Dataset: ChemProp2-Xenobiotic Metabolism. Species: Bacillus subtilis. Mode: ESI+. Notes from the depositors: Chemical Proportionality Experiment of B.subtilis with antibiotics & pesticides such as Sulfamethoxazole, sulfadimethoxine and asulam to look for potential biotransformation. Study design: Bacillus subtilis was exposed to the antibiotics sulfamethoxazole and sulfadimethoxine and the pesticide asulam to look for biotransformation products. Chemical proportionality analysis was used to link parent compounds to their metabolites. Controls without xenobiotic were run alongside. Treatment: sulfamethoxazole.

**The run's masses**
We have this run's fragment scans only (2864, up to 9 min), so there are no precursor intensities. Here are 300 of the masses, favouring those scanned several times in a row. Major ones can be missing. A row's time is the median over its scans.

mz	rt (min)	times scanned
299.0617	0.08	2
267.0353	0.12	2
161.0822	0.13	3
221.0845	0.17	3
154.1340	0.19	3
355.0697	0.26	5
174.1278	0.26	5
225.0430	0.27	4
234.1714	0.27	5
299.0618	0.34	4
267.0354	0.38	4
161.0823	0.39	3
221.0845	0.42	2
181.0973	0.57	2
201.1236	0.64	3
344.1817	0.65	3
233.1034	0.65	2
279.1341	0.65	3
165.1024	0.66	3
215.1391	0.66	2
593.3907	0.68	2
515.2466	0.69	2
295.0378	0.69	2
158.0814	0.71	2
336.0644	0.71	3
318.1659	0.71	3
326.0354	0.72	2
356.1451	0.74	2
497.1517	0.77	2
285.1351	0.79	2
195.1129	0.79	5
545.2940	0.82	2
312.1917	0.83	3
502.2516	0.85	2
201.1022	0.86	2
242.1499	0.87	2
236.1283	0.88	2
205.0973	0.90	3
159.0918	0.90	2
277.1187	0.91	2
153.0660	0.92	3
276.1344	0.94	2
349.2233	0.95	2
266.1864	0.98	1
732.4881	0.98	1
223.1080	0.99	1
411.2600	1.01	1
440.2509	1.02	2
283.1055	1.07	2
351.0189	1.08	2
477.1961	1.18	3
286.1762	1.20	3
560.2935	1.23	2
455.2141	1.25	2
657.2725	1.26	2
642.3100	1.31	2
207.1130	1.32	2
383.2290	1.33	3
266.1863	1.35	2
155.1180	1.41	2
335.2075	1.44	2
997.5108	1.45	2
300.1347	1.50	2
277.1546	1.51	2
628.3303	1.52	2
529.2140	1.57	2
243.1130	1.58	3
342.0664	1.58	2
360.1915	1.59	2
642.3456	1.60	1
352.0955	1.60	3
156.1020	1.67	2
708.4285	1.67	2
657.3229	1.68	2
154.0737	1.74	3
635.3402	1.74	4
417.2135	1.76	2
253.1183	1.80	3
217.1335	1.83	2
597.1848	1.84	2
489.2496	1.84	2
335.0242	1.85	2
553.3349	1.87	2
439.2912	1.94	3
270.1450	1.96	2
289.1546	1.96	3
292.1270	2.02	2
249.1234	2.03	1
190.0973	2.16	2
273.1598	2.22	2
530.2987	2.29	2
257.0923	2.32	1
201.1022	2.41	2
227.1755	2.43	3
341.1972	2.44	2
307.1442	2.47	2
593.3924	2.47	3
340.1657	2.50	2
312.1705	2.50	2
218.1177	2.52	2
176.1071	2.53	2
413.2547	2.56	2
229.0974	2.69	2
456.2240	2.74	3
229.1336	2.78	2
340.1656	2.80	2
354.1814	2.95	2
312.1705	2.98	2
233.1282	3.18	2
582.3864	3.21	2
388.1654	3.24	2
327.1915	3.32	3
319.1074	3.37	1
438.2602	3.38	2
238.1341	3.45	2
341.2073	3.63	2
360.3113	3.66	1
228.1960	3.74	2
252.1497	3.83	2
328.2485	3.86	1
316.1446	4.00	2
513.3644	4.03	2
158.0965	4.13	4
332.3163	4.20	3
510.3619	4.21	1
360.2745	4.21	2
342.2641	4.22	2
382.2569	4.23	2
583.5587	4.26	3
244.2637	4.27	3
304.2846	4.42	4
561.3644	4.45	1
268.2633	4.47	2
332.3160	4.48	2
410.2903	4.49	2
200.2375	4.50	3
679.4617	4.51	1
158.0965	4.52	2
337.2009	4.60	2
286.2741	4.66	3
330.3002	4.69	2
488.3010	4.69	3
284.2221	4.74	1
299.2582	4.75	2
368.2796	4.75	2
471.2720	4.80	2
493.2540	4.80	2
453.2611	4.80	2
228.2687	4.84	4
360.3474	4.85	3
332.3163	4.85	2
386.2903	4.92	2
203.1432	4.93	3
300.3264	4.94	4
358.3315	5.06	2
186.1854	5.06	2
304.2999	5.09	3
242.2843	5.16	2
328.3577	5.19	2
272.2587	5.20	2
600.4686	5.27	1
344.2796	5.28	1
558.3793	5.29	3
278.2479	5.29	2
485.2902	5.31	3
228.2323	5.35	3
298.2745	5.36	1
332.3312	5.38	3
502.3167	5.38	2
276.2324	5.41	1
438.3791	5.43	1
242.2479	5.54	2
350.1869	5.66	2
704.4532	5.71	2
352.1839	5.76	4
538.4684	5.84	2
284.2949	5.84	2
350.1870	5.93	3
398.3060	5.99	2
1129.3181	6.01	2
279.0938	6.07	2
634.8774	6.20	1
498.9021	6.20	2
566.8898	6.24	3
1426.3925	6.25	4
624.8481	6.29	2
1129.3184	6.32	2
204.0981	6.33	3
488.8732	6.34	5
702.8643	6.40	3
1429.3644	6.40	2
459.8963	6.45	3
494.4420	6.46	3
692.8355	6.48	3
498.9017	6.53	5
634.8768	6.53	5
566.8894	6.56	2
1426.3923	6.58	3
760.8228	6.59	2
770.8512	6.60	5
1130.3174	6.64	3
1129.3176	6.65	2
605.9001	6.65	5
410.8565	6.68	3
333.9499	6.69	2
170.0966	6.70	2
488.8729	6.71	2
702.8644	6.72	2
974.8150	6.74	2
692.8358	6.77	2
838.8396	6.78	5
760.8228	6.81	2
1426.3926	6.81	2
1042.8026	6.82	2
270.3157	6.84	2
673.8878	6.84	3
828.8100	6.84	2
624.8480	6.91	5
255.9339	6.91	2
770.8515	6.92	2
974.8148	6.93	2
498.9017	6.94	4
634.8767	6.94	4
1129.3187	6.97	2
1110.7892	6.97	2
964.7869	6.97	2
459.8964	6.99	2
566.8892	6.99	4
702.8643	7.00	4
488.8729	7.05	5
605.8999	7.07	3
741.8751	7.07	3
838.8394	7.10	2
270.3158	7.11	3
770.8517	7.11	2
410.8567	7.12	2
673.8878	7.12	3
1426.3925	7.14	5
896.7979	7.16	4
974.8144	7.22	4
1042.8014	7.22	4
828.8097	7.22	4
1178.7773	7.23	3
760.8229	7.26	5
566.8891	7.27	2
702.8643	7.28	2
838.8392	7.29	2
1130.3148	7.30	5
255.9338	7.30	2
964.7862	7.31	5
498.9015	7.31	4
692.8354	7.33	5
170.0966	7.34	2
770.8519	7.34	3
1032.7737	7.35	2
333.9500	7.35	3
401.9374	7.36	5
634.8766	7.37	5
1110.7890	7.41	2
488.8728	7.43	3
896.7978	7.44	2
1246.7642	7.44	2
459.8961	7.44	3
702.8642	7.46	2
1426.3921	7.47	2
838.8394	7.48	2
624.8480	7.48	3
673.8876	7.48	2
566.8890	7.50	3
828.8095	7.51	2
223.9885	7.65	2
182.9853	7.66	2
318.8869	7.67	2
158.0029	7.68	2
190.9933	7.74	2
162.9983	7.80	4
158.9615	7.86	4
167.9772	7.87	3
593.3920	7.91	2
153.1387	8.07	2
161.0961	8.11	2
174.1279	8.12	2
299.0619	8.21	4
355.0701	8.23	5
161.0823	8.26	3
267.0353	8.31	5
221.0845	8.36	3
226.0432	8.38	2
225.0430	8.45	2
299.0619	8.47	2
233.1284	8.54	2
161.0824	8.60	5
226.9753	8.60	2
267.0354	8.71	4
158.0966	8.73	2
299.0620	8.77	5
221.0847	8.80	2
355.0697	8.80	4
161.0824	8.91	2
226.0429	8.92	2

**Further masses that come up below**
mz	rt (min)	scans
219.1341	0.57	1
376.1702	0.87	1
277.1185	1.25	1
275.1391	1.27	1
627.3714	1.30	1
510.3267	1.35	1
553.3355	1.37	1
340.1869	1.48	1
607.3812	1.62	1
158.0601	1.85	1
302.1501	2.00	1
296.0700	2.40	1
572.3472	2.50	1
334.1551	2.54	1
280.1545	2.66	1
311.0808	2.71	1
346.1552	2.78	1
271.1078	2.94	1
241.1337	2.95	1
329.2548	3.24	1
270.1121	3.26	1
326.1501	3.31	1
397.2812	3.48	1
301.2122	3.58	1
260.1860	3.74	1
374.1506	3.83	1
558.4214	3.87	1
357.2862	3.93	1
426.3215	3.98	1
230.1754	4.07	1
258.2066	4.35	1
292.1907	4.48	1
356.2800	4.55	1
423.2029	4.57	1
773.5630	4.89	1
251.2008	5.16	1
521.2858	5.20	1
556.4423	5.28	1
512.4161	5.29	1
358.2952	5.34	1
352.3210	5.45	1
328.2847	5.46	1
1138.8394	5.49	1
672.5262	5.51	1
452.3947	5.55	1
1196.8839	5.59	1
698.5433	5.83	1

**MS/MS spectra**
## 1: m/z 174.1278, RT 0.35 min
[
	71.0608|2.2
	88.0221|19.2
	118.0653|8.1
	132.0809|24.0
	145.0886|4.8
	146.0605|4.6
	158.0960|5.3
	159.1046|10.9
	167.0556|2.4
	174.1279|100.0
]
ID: [M+H]+ of C12H15N; best candidate, uncertain: 2,2,4-Trimethyl-1,2-dihydroquinoline, CC1=CC(C)(C)Nc2ccccc21.
Peak assignments: 118.0653 = C8H8N+ loss of C4H8; 132.0809 = C9H10N+ loss of C3H6; 145.0886 = C10H11N+•; 158.0960 = C11H12N+ loss of CH4; 159.1046 = C11H13N+•; 174.1279 = precursor
Possible structures for C12H15N [M+H]+ (probability): 2,2,4-Trimethyl-1,2-dihydroquinoline, CC1=CC(C)(C)Nc2ccccc21 (0.67); something else (0.33)

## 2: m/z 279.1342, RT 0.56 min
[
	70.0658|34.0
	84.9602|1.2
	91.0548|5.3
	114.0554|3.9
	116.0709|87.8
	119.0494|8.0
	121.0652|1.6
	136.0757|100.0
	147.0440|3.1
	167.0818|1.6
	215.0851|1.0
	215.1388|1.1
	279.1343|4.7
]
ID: [M+H]+ of tyrosyl-proline (C14H18N2O4); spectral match. NC(Cc1ccc(O)cc1)C(=O)N1CCCC1C(=O)O. (Organic acids and derivatives / Carboxylic acids and derivatives).
Peak assignments: 70.0658 = C4H8N+ pyrrolinium (proline/pyrrolidine immonium); 91.0548 = C7H7+ benzyl/tropylium; 114.0554 = C5H8NO2+ (*N1CCCC1C(=O)O); 116.0709 = C5H10NO2+ (*N1CCCC1C(=O)O); 119.0494 = C8H7O+ loss of C6H12N2O3; 121.0652 = C8H9O+ loss of C6H10N2O3; 136.0757 = C8H10NO+ tyrosine immonium; 147.0440 = C9H7O2+ loss of C5H12N2O2; 279.1343 = precursor

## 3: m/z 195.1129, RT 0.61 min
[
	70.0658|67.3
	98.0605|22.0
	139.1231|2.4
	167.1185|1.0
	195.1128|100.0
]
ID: Likely O=C1C2CCCN2C(=O)C2CCCN12 or a close isomer (C10H14N2O2, [M+H]+).
Peak assignments: 70.0658 = C4H8N+ loss of C6H7NO2; 98.0605 = C5H8NO+ loss of C5H7NO; 195.1128 = precursor

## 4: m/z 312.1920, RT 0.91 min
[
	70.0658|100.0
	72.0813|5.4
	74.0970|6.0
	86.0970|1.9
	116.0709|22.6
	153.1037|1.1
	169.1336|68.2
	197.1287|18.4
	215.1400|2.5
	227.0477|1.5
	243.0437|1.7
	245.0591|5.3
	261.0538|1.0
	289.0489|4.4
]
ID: [M+H]+ of C15H25N3O4; a weak lead is Pro-Val-Pro, CC(C)C(NC(=O)C1CCCN1)C(=O)N1CCCC1C(=O)O or something close to it. Class: Carboxylic acids and derivatives.
Peak assignments: 70.0658 = C4H8N+; 72.0813 = C4H10N+; 74.0970 = C4H12N+; 116.0709 = C5H10NO2+ loss of C10H16N2O2; 169.1336 = C9H17N2O+ loss of C6H9NO3; 197.1287 = C10H17N2O2+ loss of C5H9NO2

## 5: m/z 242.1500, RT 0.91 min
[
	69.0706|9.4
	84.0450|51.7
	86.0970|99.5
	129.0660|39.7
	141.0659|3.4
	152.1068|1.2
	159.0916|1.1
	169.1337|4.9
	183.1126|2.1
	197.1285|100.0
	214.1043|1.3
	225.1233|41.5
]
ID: [M+H]+ of C11H19N3O3; a weak lead is CC(C)CC1NC(=O)C(CCC(N)=O)NC1=O or something close to it. Class: Carboxylic acids and derivatives.
Peak assignments: 69.0706 = C5H9+ loss of C6H11N3O3; 84.0450 = C4H6NO+ loss of C7H14N2O2; 86.0970 = C5H12N+ loss of C6H8N2O3; 129.0660 = C5H9N2O2+ loss of C6H11NO; 169.1337 = C9H17N2O+ loss of C2H3NO2; 197.1285 = C10H17N2O2+ loss of CH3NO; 225.1233 = C11H17N2O3+ loss of NH3

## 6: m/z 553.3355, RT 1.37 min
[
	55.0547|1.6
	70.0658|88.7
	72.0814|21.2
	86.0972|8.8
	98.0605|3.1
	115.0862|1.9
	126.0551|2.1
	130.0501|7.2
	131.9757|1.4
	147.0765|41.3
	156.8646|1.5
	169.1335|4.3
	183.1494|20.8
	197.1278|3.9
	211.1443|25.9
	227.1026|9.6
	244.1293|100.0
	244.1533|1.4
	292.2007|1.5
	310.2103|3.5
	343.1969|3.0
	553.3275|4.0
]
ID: [M+H]+ of C26H44N6O7; a weak lead is CC(C)CC(N)C(=O)N1CCCC1C(=O)NC(C(=O)N1CCCC1C(=O)NC(CCC(N)=O)C(=O)O)C(C)C or something close to it.
Peak assignments: 70.0658 = C4H8N+; 72.0814 = C4H10N+; 86.0972 = C5H12N+; 130.0501 = C5H8NO3+; 147.0765 = C5H11N2O3+; 169.1335 = C9H17N2O+; 183.1494 = C10H19N2O+; 211.1443 = C11H19N2O2+; 227.1026 = C10H15N2O4+; 244.1293 = C10H18N3O4+

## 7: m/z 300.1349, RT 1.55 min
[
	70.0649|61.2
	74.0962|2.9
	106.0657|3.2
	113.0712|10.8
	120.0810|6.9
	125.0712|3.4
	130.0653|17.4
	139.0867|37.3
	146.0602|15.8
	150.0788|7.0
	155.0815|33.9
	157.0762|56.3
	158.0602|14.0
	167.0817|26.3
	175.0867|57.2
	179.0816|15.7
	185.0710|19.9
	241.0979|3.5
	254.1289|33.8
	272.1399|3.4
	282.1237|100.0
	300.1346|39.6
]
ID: [M+H]+ of C16H17N3O3; a weak lead is O=C1C2CC3(O)c4ccccc4NC3N2C(=O)C2CCCN12 or something close to it. Class: Indoles and derivatives.
Peak assignments: 70.0649 = C4H8N+; 113.0712 = C5H9N2O+ loss of C11H9NO2; 120.0810 = C8H10N+ loss of C8H8N2O3; 130.0653 = C9H8N+ loss of C7H10N2O3; 139.0867 = C7H11N2O+ loss of C9H7NO2; 146.0602 = C9H8NO+ loss of C7H10N2O2; 155.0815 = C7H11N2O2+ loss of C9H7NO; 157.0762 = C10H9N2+ loss of C6H9NO3; 158.0602 = C10H8NO+ loss of C6H10N2O2; 167.0817 = C8H11N2O2+ loss of C8H7NO; 175.0867 = C10H11N2O+ loss of C6H7NO2; 179.0816 = C9H11N2O2+ loss of C7H7NO; 185.0710 = C11H9N2O+ loss of C5H9NO2; 254.1289 = C15H16N3O+ loss of CH2O2; 282.1237 = C16H16N3O2+ loss of H2O; 300.1346 = precursor

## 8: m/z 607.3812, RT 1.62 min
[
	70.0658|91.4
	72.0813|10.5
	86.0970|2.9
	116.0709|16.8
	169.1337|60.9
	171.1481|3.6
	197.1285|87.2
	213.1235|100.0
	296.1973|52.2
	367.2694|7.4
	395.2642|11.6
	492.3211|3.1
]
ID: [M+H]+ of C30H50N6O7; a weak lead is CC(C)C(NC(=O)C1CCCN1)C(=O)NC(C(=O)NC(C(=O)N1CCCC1C(=O)N1CCCC1C(=O)O)C(C)C)C(C)C or something close to it. Class: Polypeptides.
Peak assignments: 70.0658 = C4H8N+; 72.0813 = C4H10N+; 116.0709 = C5H10NO2+; 169.1337 = C9H17N2O+; 197.1285 = C10H17N2O2+; 213.1235 = C10H17N2O3+; 296.1973 = C15H26N3O3+; 367.2694 = C18H39O7+

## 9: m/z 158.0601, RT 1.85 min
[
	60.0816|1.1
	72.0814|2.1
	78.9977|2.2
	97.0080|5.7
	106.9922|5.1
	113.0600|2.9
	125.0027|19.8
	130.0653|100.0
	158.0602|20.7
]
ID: [M+H-H2O]+ of C10H9NO2; best candidate, uncertain: Indole-3-acetic acid, O=C(O)Cc1c[nH]c2ccccc12. Class: Indoles and derivatives.
Peak assignments: 130.0653 = C9H8N+ loss of CO; 158.0602 = precursor
Possible structures for C10H9NO2 [M+H-H2O]+ (probability): Indole-3-acetic acid, O=C(O)Cc1c[nH]c2ccccc12 (0.59); something else (0.41)

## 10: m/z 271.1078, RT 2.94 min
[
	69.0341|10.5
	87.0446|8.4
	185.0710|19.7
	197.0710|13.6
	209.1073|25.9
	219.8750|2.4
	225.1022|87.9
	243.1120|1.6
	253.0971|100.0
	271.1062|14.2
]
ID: [M+H]+ of C15H14N2O3; best candidate, uncertain: 4-(4-oxopyrrolo[1,2-a]quinoxalin-5-yl)butanoic acid, O=C(O)CCCn1c(=O)c2cccn2c2ccccc21.
Peak assignments: 69.0341 = C4H5O+; 87.0446 = C4H7O2+ loss of C11H8N2O; 185.0710 = C11H9N2O+ loss of C4H6O2; 197.0710 = C12H9N2O+ loss of C3H6O2; 209.1073 = C14H13N2+ loss of CH2O3; 225.1022 = C14H13N2O+ loss of CH2O2; 253.0971 = C15H13N2O2+ loss of H2O; 271.1062 = precursor
Possible structures for C15H14N2O3 [M+H]+ (probability): 4-(4-oxopyrrolo[1,2-a]quinoxalin-5-yl)butanoic acid, O=C(O)CCCn1c(=O)c2cccn2c2ccccc21 (0.67); something else (0.33)

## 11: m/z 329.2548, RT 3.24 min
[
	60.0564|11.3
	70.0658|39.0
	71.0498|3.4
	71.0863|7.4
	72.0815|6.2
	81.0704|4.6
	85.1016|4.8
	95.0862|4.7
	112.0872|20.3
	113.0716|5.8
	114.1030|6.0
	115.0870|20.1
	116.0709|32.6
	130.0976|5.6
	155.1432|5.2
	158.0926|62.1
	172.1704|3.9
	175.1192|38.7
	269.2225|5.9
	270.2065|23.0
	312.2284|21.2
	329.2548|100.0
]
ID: C16H32N4O3, seen as [M+H]+. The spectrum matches C10:0 N-Acyl Arginine, CCCCCCCCCC(=O)NC(CCCN=C(N)N)C(=O)O (MSI level 2).
Peak assignments: 70.0658 = C4H8N+; 71.0498 = C4H7O+; 71.0863 = C5H11+ (*CCCCC); 72.0815 = C4H10N+; 81.0704 = C6H9+; 85.1016 = C6H13+ (*CCCCCC); 95.0862 = C7H11+; 112.0872 = C5H10N3+; 113.0716 = C5H9N2O+; 114.1030 = C5H12N3+; 115.0870 = C5H11N2O+; 116.0709 = C5H10NO2+; 130.0976 = C5H12N3O+ loss of C11H21NO2; 155.1432 = C10H19O+ (*C(=O)CCCCCCCCC); 158.0926 = C6H12N3O2+ (*C(CCCN=C(N)N)C(=O)O); 172.1704 = C10H22NO+ (*NC(=O)CCCCCCCCC); 175.1192 = C6H15N4O2+ (*NC(CCCN=C(N)N)C(=O)O); 269.2225 = C15H29N2O2+ loss of CH4N2O; 270.2065 = C15H28NO3+ (*CCCC(NC(=O)CCCCCCCCC)C(=O)O); 312.2284 = C16H30N3O3+ loss of NH3; 329.2548 = precursor

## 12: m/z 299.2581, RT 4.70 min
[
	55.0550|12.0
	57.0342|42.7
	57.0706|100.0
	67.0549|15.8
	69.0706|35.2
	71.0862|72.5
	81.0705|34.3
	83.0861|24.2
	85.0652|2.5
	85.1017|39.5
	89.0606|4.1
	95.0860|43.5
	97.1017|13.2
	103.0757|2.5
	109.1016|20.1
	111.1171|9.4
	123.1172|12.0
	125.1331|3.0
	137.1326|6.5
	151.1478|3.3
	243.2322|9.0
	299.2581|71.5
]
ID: A weak lead: MG 15:0, C18H36O4, [M+H-H2O]+.
Peak assignments: 55.0550 = C4H7+; 57.0342 = C3H5O+; 57.0706 = C4H9+; 67.0549 = C5H7+; 69.0706 = C5H9+; 71.0862 = C5H11+; 81.0705 = C6H9+; 83.0861 = C6H11+; 85.1017 = C6H13+; 95.0860 = C7H11+; 97.1017 = C7H13+; 109.1016 = C8H13+ loss of C10H22O3; 111.1171 = C8H15+ loss of C10H20O3; 123.1172 = C9H15+ loss of C9H20O3; 137.1326 = C10H17+ loss of C8H18O3; 243.2322 = C15H31O2+ loss of C3H4O; 299.2581 = precursor

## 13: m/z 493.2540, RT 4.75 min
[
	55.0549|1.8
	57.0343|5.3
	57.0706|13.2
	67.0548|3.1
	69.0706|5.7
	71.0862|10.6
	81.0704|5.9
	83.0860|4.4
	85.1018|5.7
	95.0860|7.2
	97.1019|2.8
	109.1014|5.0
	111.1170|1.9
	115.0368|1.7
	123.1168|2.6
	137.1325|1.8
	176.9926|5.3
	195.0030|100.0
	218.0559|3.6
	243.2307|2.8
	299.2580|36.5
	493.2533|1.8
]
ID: [M+Na]+ of LPG 15:0, C21H43O9P.
Peak assignments: 57.0343 = C3H5O+; 57.0706 = C4H9+; 69.0706 = C5H9+; 71.0862 = C5H11+; 81.0704 = C6H9+; 83.0860 = C6H11+; 85.1018 = C6H13+; 95.0860 = C7H11+; 109.1014 = C8H13+; 176.9926 = C3H7NaO5P+; 195.0030 = C3H9NaO6P+; 299.2580 = C18H35O3+ loss of C3H8NaO6P; 493.2533 = precursor

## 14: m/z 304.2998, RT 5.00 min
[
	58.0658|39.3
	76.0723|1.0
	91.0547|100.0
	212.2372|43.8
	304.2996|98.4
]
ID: [M]+ of C21H38N: Benzododecinium, CCCCCCCCCCCC[N+](C)(C)Cc1ccccc1, or an isomer much like it. Class: Benzene and substituted derivatives.
Peak assignments: 58.0658 = C3H8N+; 91.0547 = C7H7+; 212.2372 = C14H30N+ loss of C7H8; 304.2996 = precursor

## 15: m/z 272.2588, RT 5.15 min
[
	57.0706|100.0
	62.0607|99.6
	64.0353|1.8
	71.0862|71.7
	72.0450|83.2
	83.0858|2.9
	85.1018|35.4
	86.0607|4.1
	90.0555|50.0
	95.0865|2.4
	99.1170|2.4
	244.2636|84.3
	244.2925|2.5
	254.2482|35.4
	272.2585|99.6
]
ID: Level 3: NAE 14:0 | C16H33NO2 | [M+H]+.
Peak assignments: 57.0706 = C4H9+; 62.0607 = C2H8NO+; 71.0862 = C5H11+; 72.0450 = C3H6NO+; 85.1018 = C6H13+ loss of C10H21NO2; 86.0607 = C4H8NO+ loss of C12H26O; 90.0555 = C3H8NO2+ loss of C13H26; 244.2636 = C15H34NO+ loss of CO; 254.2482 = C16H32NO+ loss of H2O; 272.2585 = precursor

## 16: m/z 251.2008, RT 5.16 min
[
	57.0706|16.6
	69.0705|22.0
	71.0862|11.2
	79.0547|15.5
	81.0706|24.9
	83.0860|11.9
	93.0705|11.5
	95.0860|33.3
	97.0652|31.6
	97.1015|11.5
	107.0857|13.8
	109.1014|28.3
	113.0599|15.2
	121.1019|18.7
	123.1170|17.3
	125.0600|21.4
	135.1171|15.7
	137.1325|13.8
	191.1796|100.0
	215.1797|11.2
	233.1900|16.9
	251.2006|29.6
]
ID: Level 2: Sclareolide | C16H26O2 | [M+H]+ | C12(C)CCC3C(C)(C)CCCC3(C)C1CC(=O)O2. Compound class: Organoheterocyclic compounds / Naphthofurans.
Peak assignments: 57.0706 = C4H9+ loss of C12H18O2; 69.0705 = C5H9+ loss of C11H18O2; 79.0547 = C6H7+ loss of C10H20O2; 81.0706 = C6H9+ loss of C10H18O2; 83.0860 = C6H11+ loss of C10H16O2; 93.0705 = C7H9+ loss of C9H18O2; 95.0860 = C7H11+ loss of C9H16O2; 97.0652 = C6H9O+ loss of C10H18O; 97.1015 = C7H13+ loss of C9H14O2; 107.0857 = C8H11+ loss of C8H16O2; 109.1014 = C8H13+ loss of C8H14O2; 121.1019 = C9H13+ loss of C7H14O2; 123.1170 = C9H15+ loss of C7H12O2; 135.1171 = C10H15+ loss of C6H12O2; 137.1325 = C10H17+ loss of C6H10O2; 191.1796 = C14H23+ loss of C2H4O2; 215.1797 = C16H23+ loss of 2 H2O; 233.1900 = C16H25O+ loss of H2O; 251.2006 = precursor

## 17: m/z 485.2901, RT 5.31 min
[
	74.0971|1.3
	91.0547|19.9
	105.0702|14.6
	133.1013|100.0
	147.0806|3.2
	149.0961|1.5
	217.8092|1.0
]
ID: Likely CCCc1ccc(C2OC(C(O)CO)C3OC(c4ccc(CCC)cc4)OC(CCC)C3O2)cc1 (C29H40O6, [M+H]+). Class: Benzene and substituted derivatives.
Peak assignments: 91.0547 = C7H7+ benzyl/tropylium; 105.0702 = C8H9+; 133.1013 = C10H13+
Possible structures for C29H40O6 [M+H]+ (probability): CCCc1ccc(C2OC(C(O)CO)C3OC(c4ccc(CCC)cc4)OC(CCC)C3O2)cc1 (0.87); something else (0.13)

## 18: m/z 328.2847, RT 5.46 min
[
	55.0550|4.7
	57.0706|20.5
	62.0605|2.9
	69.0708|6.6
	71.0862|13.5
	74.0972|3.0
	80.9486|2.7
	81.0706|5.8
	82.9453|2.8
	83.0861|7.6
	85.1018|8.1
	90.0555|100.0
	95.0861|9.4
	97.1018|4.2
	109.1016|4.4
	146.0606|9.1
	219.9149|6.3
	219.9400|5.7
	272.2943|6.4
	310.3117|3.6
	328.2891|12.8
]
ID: Level 2: Ala-C16:0 | C19H37NO3 | [M+H]+ | C(CCCCCCCCCCCCCC)C(=O)NC(C)C(=O)O Branching and double-bond position are not determined by this spectrum.
Peak assignments: 55.0550 = C4H7+; 57.0706 = C4H9+; 69.0708 = C5H9+; 71.0862 = C5H11+; 81.0706 = C6H9+; 83.0861 = C6H11+; 85.1018 = C6H13+; 90.0555 = C3H8NO2+; 95.0861 = C7H11+; 97.1018 = C7H13+; 109.1016 = C8H13+; 328.2891 = precursor

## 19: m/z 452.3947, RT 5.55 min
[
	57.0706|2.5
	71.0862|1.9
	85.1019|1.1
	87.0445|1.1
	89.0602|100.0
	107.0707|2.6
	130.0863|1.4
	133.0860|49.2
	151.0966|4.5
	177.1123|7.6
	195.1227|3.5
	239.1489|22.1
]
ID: Likely CCCCCCCCCCCCCCOCCOCCOCCOCCOCCO or a close isomer (C24H50O6, [M+NH4]+). Class: Organooxygen compounds.
Peak assignments: 151.0966 = C6H15O4+; 239.1489 = C10H23O6+

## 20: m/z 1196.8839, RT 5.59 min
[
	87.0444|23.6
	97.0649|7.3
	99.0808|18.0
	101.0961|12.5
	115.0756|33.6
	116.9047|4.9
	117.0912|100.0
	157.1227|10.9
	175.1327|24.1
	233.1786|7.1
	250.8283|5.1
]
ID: [M+NH4]+ of C60H122O21; best candidate, uncertain: CC(O)COC(C)COC(C)COC(C)COC(C)COC(C)COC(C)COC(C)COC(C)COC(C)COC(C)COC(C)COC(C)COC(C)COC(C)COC(C)COC(C)COC(C)COC(C)COC(C)CO.
Peak assignments: 87.0444 = C4H7O2+; 97.0649 = C6H9O+; 99.0808 = C6H11O+; 101.0961 = C6H13O+; 115.0756 = C6H11O2+; 117.0912 = C6H13O2+; 157.1227 = C9H17O2+; 175.1327 = C9H19O3+
Possible structures for C60H122O21 [M+NH4]+ (probability): CC(O)COC(C)COC(C)COC(C)COC(C)COC(C)COC(C)COC(C)COC(C)COC(C)COC(C)COC(C)COC(C)COC(C)COC(C)COC(C)COC(C)COC(C)COC(C)COC(C)CO (0.65); something else (0.35)

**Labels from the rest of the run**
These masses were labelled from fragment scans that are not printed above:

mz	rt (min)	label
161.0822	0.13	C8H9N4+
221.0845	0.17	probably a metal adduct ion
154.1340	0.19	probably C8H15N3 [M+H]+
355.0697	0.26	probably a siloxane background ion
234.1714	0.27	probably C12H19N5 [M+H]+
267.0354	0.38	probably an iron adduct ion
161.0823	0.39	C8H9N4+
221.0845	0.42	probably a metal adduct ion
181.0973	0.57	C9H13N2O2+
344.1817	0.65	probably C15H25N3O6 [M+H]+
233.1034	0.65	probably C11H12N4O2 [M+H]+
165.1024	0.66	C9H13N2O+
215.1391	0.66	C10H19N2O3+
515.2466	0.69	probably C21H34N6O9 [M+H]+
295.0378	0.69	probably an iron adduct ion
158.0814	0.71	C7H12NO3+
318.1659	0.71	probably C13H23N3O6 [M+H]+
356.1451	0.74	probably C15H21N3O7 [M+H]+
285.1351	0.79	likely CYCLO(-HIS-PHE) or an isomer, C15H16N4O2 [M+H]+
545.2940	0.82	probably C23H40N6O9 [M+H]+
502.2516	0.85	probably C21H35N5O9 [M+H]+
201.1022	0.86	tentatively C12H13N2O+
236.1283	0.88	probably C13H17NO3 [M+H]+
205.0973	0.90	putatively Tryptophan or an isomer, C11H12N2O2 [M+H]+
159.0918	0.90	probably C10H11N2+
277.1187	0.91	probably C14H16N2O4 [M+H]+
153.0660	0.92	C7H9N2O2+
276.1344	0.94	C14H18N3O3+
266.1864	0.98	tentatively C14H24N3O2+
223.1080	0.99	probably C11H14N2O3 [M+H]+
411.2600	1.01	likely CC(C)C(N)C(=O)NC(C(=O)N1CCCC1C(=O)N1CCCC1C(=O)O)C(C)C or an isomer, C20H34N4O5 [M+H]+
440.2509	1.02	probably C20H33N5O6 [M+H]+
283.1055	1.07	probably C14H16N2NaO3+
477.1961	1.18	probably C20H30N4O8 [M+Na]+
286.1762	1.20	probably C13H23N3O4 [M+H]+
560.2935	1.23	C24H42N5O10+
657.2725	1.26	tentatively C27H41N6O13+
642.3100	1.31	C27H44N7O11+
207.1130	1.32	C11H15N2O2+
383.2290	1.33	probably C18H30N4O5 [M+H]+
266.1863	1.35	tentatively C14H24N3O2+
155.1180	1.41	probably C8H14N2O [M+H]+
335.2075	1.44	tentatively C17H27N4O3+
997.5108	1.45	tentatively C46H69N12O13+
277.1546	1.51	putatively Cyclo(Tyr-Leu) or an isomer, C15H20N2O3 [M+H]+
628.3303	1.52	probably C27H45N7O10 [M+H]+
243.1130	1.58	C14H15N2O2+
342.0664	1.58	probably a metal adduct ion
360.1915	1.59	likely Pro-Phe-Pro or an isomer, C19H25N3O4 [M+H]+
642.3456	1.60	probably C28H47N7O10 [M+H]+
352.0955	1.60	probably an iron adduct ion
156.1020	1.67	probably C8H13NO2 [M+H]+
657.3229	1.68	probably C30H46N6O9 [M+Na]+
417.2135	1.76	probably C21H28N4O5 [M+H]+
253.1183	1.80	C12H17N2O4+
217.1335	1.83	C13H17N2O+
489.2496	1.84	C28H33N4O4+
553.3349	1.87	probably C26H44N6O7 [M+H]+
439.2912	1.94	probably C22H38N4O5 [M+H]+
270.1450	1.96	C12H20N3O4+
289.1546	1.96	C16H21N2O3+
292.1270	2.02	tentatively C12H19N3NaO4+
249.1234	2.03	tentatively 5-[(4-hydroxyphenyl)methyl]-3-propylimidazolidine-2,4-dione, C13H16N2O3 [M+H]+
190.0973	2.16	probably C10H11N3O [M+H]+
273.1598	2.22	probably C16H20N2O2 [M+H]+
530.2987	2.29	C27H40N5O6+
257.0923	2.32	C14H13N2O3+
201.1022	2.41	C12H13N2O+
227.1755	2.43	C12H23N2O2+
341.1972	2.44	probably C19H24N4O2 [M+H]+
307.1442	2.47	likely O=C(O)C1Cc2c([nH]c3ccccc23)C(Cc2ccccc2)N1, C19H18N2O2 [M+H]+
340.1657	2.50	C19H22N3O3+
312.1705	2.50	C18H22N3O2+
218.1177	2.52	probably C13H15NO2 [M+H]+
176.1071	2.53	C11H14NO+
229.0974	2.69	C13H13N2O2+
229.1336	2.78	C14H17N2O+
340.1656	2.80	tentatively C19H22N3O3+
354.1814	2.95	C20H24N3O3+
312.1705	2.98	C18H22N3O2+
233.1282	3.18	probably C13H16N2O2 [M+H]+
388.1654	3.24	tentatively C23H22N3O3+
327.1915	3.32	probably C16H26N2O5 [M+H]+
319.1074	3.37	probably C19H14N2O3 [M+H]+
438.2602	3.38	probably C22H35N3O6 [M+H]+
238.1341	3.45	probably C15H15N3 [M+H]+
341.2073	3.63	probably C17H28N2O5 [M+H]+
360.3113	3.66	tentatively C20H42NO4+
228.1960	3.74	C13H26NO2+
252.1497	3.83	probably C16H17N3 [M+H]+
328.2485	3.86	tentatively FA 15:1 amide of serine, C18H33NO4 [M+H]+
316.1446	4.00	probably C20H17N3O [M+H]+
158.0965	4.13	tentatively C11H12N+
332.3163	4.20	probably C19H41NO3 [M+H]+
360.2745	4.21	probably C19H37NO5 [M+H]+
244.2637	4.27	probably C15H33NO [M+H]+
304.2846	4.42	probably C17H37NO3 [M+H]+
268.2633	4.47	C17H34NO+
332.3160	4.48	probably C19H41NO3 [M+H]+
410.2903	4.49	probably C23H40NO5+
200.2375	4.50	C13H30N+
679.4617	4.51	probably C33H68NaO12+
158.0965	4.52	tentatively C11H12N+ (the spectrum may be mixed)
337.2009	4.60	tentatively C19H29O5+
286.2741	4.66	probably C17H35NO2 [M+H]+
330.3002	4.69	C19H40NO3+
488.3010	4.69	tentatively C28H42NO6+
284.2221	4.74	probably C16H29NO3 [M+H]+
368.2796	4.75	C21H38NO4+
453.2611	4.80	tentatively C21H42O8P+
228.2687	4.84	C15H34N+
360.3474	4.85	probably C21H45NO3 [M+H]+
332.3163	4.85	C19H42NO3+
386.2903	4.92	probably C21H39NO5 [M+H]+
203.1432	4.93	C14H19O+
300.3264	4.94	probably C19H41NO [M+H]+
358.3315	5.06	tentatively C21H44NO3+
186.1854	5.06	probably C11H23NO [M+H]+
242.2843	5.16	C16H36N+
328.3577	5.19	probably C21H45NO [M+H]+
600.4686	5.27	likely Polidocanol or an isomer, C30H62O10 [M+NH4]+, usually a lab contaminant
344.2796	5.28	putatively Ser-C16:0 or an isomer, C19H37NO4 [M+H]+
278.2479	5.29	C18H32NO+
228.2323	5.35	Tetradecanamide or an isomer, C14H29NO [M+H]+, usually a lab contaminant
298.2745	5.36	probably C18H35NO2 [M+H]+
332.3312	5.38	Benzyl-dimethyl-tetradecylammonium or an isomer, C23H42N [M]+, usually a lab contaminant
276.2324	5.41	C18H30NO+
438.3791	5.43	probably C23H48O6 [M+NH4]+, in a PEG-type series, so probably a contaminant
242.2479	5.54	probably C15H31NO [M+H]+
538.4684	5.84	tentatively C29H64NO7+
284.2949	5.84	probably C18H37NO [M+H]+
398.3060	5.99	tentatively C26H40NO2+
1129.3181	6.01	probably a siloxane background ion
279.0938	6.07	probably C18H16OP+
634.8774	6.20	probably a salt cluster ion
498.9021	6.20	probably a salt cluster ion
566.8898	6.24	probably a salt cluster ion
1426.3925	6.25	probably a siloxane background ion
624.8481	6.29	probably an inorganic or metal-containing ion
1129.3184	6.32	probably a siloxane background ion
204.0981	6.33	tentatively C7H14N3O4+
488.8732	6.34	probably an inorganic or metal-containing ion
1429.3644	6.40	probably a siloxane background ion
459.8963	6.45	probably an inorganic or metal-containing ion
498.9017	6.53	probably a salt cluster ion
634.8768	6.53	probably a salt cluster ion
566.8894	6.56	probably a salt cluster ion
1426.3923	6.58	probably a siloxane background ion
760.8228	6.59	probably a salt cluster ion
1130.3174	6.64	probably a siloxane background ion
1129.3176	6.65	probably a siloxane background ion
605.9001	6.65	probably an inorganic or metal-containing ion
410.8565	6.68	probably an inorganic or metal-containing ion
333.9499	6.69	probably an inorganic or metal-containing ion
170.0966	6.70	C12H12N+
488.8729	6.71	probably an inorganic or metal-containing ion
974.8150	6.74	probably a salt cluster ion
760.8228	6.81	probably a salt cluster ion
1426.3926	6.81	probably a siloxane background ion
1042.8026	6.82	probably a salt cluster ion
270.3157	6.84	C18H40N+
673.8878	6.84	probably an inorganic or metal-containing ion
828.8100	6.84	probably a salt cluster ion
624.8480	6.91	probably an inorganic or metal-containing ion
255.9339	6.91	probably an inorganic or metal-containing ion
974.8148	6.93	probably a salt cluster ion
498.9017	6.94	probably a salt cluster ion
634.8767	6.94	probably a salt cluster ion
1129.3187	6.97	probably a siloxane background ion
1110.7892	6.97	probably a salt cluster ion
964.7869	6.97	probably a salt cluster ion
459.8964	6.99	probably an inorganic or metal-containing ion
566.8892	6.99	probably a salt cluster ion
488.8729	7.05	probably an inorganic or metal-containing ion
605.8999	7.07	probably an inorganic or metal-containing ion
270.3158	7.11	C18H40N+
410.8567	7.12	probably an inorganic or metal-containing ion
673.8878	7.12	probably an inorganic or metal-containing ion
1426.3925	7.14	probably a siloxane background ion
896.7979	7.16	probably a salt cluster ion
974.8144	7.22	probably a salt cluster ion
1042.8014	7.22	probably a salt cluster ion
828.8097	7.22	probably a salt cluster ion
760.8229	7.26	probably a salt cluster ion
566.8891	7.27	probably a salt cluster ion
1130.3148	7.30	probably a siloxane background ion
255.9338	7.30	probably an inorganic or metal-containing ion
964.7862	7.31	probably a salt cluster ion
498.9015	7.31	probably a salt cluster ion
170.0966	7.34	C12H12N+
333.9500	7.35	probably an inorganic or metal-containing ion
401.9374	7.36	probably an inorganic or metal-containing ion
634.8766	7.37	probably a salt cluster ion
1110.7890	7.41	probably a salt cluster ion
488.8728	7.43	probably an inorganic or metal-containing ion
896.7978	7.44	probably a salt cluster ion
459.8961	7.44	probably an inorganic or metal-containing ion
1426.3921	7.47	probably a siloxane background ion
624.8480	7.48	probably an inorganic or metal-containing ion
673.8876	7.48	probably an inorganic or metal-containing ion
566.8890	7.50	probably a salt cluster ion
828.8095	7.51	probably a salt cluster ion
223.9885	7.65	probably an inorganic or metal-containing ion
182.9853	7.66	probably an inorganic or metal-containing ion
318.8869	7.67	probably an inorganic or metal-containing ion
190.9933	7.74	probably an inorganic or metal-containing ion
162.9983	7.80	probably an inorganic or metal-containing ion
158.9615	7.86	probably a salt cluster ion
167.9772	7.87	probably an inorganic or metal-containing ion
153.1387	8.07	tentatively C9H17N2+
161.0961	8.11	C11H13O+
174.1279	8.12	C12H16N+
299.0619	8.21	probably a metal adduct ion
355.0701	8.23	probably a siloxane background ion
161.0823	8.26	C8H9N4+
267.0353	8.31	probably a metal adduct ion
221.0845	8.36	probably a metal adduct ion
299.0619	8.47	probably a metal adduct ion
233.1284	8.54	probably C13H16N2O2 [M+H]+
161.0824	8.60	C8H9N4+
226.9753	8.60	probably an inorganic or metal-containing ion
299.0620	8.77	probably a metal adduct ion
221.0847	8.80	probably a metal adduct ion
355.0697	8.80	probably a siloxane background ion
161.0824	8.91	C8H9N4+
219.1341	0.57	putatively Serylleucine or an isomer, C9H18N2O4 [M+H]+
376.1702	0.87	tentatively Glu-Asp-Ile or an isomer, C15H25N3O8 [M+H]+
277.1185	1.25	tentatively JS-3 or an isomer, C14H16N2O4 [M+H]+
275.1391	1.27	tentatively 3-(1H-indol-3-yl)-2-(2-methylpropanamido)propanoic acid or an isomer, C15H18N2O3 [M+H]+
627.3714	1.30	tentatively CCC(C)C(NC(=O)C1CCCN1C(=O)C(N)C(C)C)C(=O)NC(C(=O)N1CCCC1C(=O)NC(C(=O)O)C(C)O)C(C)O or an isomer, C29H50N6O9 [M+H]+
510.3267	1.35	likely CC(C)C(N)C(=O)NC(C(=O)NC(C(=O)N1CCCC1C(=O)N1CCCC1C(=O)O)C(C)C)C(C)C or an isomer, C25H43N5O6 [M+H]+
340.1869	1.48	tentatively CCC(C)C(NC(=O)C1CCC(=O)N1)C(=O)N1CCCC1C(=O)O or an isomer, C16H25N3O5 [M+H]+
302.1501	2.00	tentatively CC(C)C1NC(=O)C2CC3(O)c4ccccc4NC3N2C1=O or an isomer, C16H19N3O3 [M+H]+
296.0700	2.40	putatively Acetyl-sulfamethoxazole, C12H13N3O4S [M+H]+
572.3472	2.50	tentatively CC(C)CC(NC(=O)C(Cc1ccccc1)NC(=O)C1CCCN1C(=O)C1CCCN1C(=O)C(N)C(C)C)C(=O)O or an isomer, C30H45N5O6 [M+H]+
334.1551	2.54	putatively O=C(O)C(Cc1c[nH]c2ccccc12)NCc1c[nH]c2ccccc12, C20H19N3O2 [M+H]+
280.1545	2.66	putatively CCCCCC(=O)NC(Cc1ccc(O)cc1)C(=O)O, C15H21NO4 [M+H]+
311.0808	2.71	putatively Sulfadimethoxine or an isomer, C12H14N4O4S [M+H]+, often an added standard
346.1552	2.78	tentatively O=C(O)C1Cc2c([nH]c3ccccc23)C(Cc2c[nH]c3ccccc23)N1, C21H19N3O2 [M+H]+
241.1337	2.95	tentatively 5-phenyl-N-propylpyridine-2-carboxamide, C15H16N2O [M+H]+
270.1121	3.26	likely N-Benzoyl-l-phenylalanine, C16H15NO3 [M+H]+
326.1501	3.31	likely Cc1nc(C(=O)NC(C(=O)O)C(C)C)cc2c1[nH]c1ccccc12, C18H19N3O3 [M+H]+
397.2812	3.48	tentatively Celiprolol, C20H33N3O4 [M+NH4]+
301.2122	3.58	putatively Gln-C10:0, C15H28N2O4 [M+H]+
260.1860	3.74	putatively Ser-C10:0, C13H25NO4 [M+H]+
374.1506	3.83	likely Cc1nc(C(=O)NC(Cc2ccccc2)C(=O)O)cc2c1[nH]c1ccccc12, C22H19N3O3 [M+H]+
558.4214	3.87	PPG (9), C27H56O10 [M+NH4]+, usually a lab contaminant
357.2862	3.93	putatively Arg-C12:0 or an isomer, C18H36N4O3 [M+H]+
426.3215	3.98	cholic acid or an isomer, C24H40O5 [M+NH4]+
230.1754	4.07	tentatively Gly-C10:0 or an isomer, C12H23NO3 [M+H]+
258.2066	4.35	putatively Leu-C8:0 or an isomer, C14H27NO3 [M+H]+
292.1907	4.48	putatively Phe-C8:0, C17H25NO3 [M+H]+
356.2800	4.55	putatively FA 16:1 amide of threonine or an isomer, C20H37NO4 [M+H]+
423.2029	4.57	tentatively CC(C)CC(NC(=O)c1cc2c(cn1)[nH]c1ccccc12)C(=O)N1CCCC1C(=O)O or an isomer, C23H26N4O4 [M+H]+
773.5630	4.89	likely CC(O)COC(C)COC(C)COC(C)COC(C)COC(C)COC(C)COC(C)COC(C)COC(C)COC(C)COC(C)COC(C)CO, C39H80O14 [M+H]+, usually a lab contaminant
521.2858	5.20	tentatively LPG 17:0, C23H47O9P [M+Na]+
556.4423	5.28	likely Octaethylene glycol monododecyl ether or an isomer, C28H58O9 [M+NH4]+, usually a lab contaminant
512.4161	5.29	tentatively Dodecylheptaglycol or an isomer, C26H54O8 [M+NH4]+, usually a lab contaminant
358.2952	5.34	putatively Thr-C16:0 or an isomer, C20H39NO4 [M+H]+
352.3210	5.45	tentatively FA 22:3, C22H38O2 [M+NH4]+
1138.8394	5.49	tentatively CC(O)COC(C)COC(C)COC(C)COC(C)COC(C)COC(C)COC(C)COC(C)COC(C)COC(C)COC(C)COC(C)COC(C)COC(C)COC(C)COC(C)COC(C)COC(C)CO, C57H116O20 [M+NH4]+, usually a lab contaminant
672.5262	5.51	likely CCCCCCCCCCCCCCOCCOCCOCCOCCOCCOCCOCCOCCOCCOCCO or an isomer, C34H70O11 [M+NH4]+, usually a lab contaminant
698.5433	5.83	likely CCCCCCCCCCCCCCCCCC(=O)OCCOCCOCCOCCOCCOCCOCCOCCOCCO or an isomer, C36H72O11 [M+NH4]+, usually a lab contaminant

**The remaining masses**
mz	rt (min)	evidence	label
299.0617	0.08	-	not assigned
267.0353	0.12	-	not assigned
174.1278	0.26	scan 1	tentatively 2,2,4-Trimethyl-1,2-dihydroquinoline, C12H15N [M+H]+, usually a lab contaminant
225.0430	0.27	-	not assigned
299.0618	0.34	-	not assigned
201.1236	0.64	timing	probably [M+H-H2O]+ of the molecule that gives 219.1341 (putatively Serylleucine or an isomer)
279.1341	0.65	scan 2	putatively tyrosyl-proline, C14H18N2O4 [M+H]+
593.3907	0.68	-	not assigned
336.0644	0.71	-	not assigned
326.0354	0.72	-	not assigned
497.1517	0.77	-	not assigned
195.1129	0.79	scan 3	likely O=C1C2CCCN2C(=O)C2CCCN12 or an isomer, C10H14N2O2 [M+H]+
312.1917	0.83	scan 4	tentatively Pro-Val-Pro or an isomer, C15H25N3O4 [M+H]+
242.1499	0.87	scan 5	tentatively CC(C)CC1NC(=O)C(CCC(N)=O)NC1=O or an isomer, C11H19N3O3 [M+H]+
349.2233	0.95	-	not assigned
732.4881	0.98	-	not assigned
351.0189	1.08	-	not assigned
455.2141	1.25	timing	probably [M+H]+ of the molecule that gives 477.1961 (C20H30N4O8)
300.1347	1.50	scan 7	tentatively O=C1C2CC3(O)c4ccccc4NC3N2C(=O)C2CCCN12 or an isomer, C16H17N3O3 [M+H]+
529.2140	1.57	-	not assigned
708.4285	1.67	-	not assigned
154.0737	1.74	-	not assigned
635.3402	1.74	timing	probably [M+H]+ of the molecule that gives 657.3229 (C30H46N6O9)
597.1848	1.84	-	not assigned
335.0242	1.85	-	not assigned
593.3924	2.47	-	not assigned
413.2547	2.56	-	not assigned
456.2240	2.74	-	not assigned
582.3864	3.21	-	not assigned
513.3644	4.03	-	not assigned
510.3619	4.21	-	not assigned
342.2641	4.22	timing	probably [M+H-H2O]+ of the molecule that gives 360.2745 (C19H37NO5)
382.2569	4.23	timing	probably [M+Na]+ of the molecule that gives 360.2745 (C19H37NO5)
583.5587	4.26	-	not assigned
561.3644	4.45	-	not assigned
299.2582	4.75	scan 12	tentatively MG 15:0, C18H36O4 [M+H-H2O]+
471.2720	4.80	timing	probably [M+H]+ of the molecule that gives 493.2540 (LPG 15:0)
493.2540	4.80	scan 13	LPG 15:0, C21H43O9P [M+Na]+
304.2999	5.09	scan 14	Benzododecinium or an isomer, C21H38N [M]+, usually a lab contaminant
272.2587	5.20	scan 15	NAE 14:0, C16H33NO2 [M+H]+
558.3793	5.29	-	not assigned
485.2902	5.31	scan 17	likely CCCc1ccc(C2OC(C(O)CO)C3OC(c4ccc(CCC)cc4)OC(CCC)C3O2)cc1, C29H40O6 [M+H]+
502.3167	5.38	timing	probably [M+NH4]+ of the molecule that gives 485.2902 (C29H40O6)
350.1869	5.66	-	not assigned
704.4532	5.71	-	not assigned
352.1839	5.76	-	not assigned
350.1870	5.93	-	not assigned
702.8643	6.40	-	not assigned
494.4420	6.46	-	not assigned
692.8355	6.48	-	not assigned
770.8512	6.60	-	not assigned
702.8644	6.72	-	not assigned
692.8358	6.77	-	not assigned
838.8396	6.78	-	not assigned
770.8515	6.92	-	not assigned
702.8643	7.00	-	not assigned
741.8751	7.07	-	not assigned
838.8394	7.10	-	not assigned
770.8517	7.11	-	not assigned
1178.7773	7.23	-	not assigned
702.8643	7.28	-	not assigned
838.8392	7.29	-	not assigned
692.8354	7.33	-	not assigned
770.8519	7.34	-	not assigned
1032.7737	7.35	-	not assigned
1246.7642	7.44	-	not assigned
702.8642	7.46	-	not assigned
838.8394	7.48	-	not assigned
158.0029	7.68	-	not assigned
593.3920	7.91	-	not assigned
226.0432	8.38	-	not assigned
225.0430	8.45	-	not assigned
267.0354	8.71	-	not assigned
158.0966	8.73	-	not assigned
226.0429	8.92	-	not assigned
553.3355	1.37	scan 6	tentatively CC(C)CC(N)C(=O)N1CCCC1C(=O)NC(C(=O)N1CCCC1C(=O)NC(CCC(N)=O)C(=O)O)C(C)C or an isomer, C26H44N6O7 [M+H]+
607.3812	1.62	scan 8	tentatively CC(C)C(NC(=O)C1CCCN1)C(=O)NC(C(=O)NC(C(=O)N1CCCC1C(=O)N1CCCC1C(=O)O)C(C)C)C(C)C or an isomer, C30H50N6O7 [M+H]+
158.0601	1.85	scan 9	tentatively Indole-3-acetic acid, C10H9NO2 [M+H-H2O]+
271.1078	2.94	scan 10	tentatively 4-(4-oxopyrrolo[1,2-a]quinoxalin-5-yl)butanoic acid, C15H14N2O3 [M+H]+
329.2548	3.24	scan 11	putatively C10:0 N-Acyl Arginine, C16H32N4O3 [M+H]+
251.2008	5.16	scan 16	putatively Sclareolide, C16H26O2 [M+H]+
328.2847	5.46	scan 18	putatively Ala-C16:0 or an isomer, C19H37NO3 [M+H]+
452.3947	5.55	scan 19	likely CCCCCCCCCCCCCCOCCOCCOCCOCCOCCO or an isomer, C24H50O6 [M+NH4]+, usually a lab contaminant
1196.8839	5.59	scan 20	tentatively CC(O)COC(C)COC(C)COC(C)COC(C)COC(C)COC(C)COC(C)COC(C)COC(C)COC(C)COC(C)COC(C)COC(C)COC(C)COC(C)COC(C)COC(C)COC(C)COC(C)CO, C60H122O21 [M+NH4]+, usually a lab contaminant

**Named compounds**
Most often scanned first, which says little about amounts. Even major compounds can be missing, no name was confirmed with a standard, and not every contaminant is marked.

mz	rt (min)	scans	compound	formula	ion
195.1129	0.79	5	likely O=C1C2CCCN2C(=O)C2CCCN12 or an isomer	C10H14N2O2	[M+H]+
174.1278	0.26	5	tentatively 2,2,4-Trimethyl-1,2-dihydroquinoline, usually a lab contaminant	C12H15N	[M+H]+
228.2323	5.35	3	Tetradecanamide or an isomer, usually a lab contaminant	C14H29NO	[M+H]+
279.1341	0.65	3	putatively tyrosyl-proline	C14H18N2O4	[M+H]+
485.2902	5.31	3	likely CCCc1ccc(C2OC(C(O)CO)C3OC(c4ccc(CCC)cc4)OC(CCC)C3O2)cc1	C29H40O6	[M+H]+
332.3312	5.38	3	Benzyl-dimethyl-tetradecylammonium or an isomer, usually a lab contaminant	C23H42N	[M]+
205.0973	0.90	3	putatively Tryptophan or an isomer	C11H12N2O2	[M+H]+
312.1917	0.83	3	tentatively Pro-Val-Pro or an isomer	C15H25N3O4	[M+H]+
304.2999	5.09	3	Benzododecinium or an isomer, usually a lab contaminant	C21H38N	[M]+
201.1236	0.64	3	putatively Serylleucine or an isomer	C9H18N2O4	probably [M+H-H2O]+
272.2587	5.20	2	NAE 14:0	C16H33NO2	[M+H]+
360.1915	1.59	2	likely Pro-Phe-Pro or an isomer	C19H25N3O4	[M+H]+
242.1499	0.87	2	tentatively CC(C)CC1NC(=O)C(CCC(N)=O)NC1=O or an isomer	C11H19N3O3	[M+H]+
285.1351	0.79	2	likely CYCLO(-HIS-PHE) or an isomer	C15H16N4O2	[M+H]+
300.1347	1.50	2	tentatively O=C1C2CC3(O)c4ccccc4NC3N2C(=O)C2CCCN12 or an isomer	C16H17N3O3	[M+H]+
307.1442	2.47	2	likely O=C(O)C1Cc2c([nH]c3ccccc23)C(Cc2ccccc2)N1	C19H18N2O2	[M+H]+
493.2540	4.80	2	LPG 15:0	C21H43O9P	[M+Na]+
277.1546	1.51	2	putatively Cyclo(Tyr-Leu) or an isomer	C15H20N2O3	[M+H]+
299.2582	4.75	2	tentatively MG 15:0	C18H36O4	[M+H-H2O]+
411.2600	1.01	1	likely CC(C)C(N)C(=O)NC(C(=O)N1CCCC1C(=O)N1CCCC1C(=O)O)C(C)C or an isomer	C20H34N4O5	[M+H]+
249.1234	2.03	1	tentatively 5-[(4-hydroxyphenyl)methyl]-3-propylimidazolidine-2,4-dione	C13H16N2O3	[M+H]+
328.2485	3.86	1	tentatively FA 15:1 amide of serine	C18H33NO4	[M+H]+
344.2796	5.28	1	putatively Ser-C16:0 or an isomer	C19H37NO4	[M+H]+
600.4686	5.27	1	likely Polidocanol or an isomer, usually a lab contaminant	C30H62O10	[M+NH4]+
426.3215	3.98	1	cholic acid or an isomer	C24H40O5	[M+NH4]+
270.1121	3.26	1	likely N-Benzoyl-l-phenylalanine	C16H15NO3	[M+H]+
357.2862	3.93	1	putatively Arg-C12:0 or an isomer	C18H36N4O3	[M+H]+
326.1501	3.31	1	likely Cc1nc(C(=O)NC(C(=O)O)C(C)C)cc2c1[nH]c1ccccc12	C18H19N3O3	[M+H]+
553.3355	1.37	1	tentatively CC(C)CC(N)C(=O)N1CCCC1C(=O)NC(C(=O)N1CCCC1C(=O)NC(CCC(N)=O)C(=O)O)C(C)C or an isomer	C26H44N6O7	[M+H]+
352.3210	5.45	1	tentatively FA 22:3	C22H38O2	[M+NH4]+
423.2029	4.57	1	tentatively CC(C)CC(NC(=O)c1cc2c(cn1)[nH]c1ccccc12)C(=O)N1CCCC1C(=O)O or an isomer	C23H26N4O4	[M+H]+
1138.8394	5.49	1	tentatively CC(O)COC(C)COC(C)COC(C)COC(C)COC(C)COC(C)COC(C)COC(C)COC(C)COC(C)COC(C)COC(C)COC(C)COC(C)COC(C)COC(C)COC(C)COC(C)CO, usually a lab contaminant	C57H116O20	[M+NH4]+
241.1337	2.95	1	tentatively 5-phenyl-N-propylpyridine-2-carboxamide	C15H16N2O	[M+H]+
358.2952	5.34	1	putatively Thr-C16:0 or an isomer	C20H39NO4	[M+H]+
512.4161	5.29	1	tentatively Dodecylheptaglycol or an isomer, usually a lab contaminant	C26H54O8	[M+NH4]+
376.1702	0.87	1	tentatively Glu-Asp-Ile or an isomer	C15H25N3O8	[M+H]+
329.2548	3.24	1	putatively C10:0 N-Acyl Arginine	C16H32N4O3	[M+H]+
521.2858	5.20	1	tentatively LPG 17:0	C23H47O9P	[M+Na]+
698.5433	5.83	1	likely CCCCCCCCCCCCCCCCCC(=O)OCCOCCOCCOCCOCCOCCOCCOCCOCCO or an isomer, usually a lab contaminant	C36H72O11	[M+NH4]+
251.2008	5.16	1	putatively Sclareolide	C16H26O2	[M+H]+
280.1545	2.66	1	putatively CCCCCC(=O)NC(Cc1ccc(O)cc1)C(=O)O	C15H21NO4	[M+H]+
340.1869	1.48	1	tentatively CCC(C)C(NC(=O)C1CCC(=O)N1)C(=O)N1CCCC1C(=O)O or an isomer	C16H25N3O5	[M+H]+
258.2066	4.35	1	putatively Leu-C8:0 or an isomer	C14H27NO3	[M+H]+
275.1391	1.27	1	tentatively 3-(1H-indol-3-yl)-2-(2-methylpropanamido)propanoic acid or an isomer	C15H18N2O3	[M+H]+
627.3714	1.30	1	tentatively CCC(C)C(NC(=O)C1CCCN1C(=O)C(N)C(C)C)C(=O)NC(C(=O)N1CCCC1C(=O)NC(C(=O)O)C(C)O)C(C)O or an isomer	C29H50N6O9	[M+H]+
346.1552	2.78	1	tentatively O=C(O)C1Cc2c([nH]c3ccccc23)C(Cc2c[nH]c3ccccc23)N1	C21H19N3O2	[M+H]+
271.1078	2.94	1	tentatively 4-(4-oxopyrrolo[1,2-a]quinoxalin-5-yl)butanoic acid	C15H14N2O3	[M+H]+
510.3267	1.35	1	likely CC(C)C(N)C(=O)NC(C(=O)NC(C(=O)N1CCCC1C(=O)N1CCCC1C(=O)O)C(C)C)C(C)C or an isomer	C25H43N5O6	[M+H]+
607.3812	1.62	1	tentatively CC(C)C(NC(=O)C1CCCN1)C(=O)NC(C(=O)NC(C(=O)N1CCCC1C(=O)N1CCCC1C(=O)O)C(C)C)C(C)C or an isomer	C30H50N6O7	[M+H]+
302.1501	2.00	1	tentatively CC(C)C1NC(=O)C2CC3(O)c4ccccc4NC3N2C1=O or an isomer	C16H19N3O3	[M+H]+
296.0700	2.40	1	putatively Acetyl-sulfamethoxazole	C12H13N3O4S	[M+H]+
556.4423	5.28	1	likely Octaethylene glycol monododecyl ether or an isomer, usually a lab contaminant	C28H58O9	[M+NH4]+
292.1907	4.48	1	putatively Phe-C8:0	C17H25NO3	[M+H]+
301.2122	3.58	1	putatively Gln-C10:0	C15H28N2O4	[M+H]+
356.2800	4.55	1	putatively FA 16:1 amide of threonine or an isomer	C20H37NO4	[M+H]+
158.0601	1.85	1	tentatively Indole-3-acetic acid	C10H9NO2	[M+H-H2O]+
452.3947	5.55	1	likely CCCCCCCCCCCCCCOCCOCCOCCOCCOCCO or an isomer, usually a lab contaminant	C24H50O6	[M+NH4]+
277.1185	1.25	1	tentatively JS-3 or an isomer	C14H16N2O4	[M+H]+
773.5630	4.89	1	likely CC(O)COC(C)COC(C)COC(C)COC(C)COC(C)COC(C)COC(C)COC(C)COC(C)COC(C)COC(C)COC(C)CO, usually a lab contaminant	C39H80O14	[M+H]+
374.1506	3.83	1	likely Cc1nc(C(=O)NC(Cc2ccccc2)C(=O)O)cc2c1[nH]c1ccccc12	C22H19N3O3	[M+H]+
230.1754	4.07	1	tentatively Gly-C10:0 or an isomer	C12H23NO3	[M+H]+
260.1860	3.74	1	putatively Ser-C10:0	C13H25NO4	[M+H]+
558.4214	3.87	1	PPG (9), usually a lab contaminant	C27H56O10	[M+NH4]+
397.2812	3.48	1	tentatively Celiprolol	C20H33N3O4	[M+NH4]+
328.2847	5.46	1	putatively Ala-C16:0 or an isomer	C19H37NO3	[M+H]+
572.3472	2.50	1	tentatively CC(C)CC(NC(=O)C(Cc1ccccc1)NC(=O)C1CCCN1C(=O)C1CCCN1C(=O)C(N)C(C)C)C(=O)O or an isomer	C30H45N5O6	[M+H]+
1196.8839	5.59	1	tentatively CC(O)COC(C)COC(C)COC(C)COC(C)COC(C)COC(C)COC(C)COC(C)COC(C)COC(C)COC(C)COC(C)COC(C)COC(C)COC(C)COC(C)COC(C)COC(C)COC(C)CO, usually a lab contaminant	C60H122O21	[M+NH4]+
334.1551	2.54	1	putatively O=C(O)C(Cc1c[nH]c2ccccc12)NCc1c[nH]c2ccccc12	C20H19N3O2	[M+H]+
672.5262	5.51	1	likely CCCCCCCCCCCCCCOCCOCCOCCOCCOCCOCCOCCOCCOCCOCCO or an isomer, usually a lab contaminant	C34H70O11	[M+NH4]+
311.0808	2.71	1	putatively Sulfadimethoxine or an isomer, often an added standard	C12H14N4O4S	[M+H]+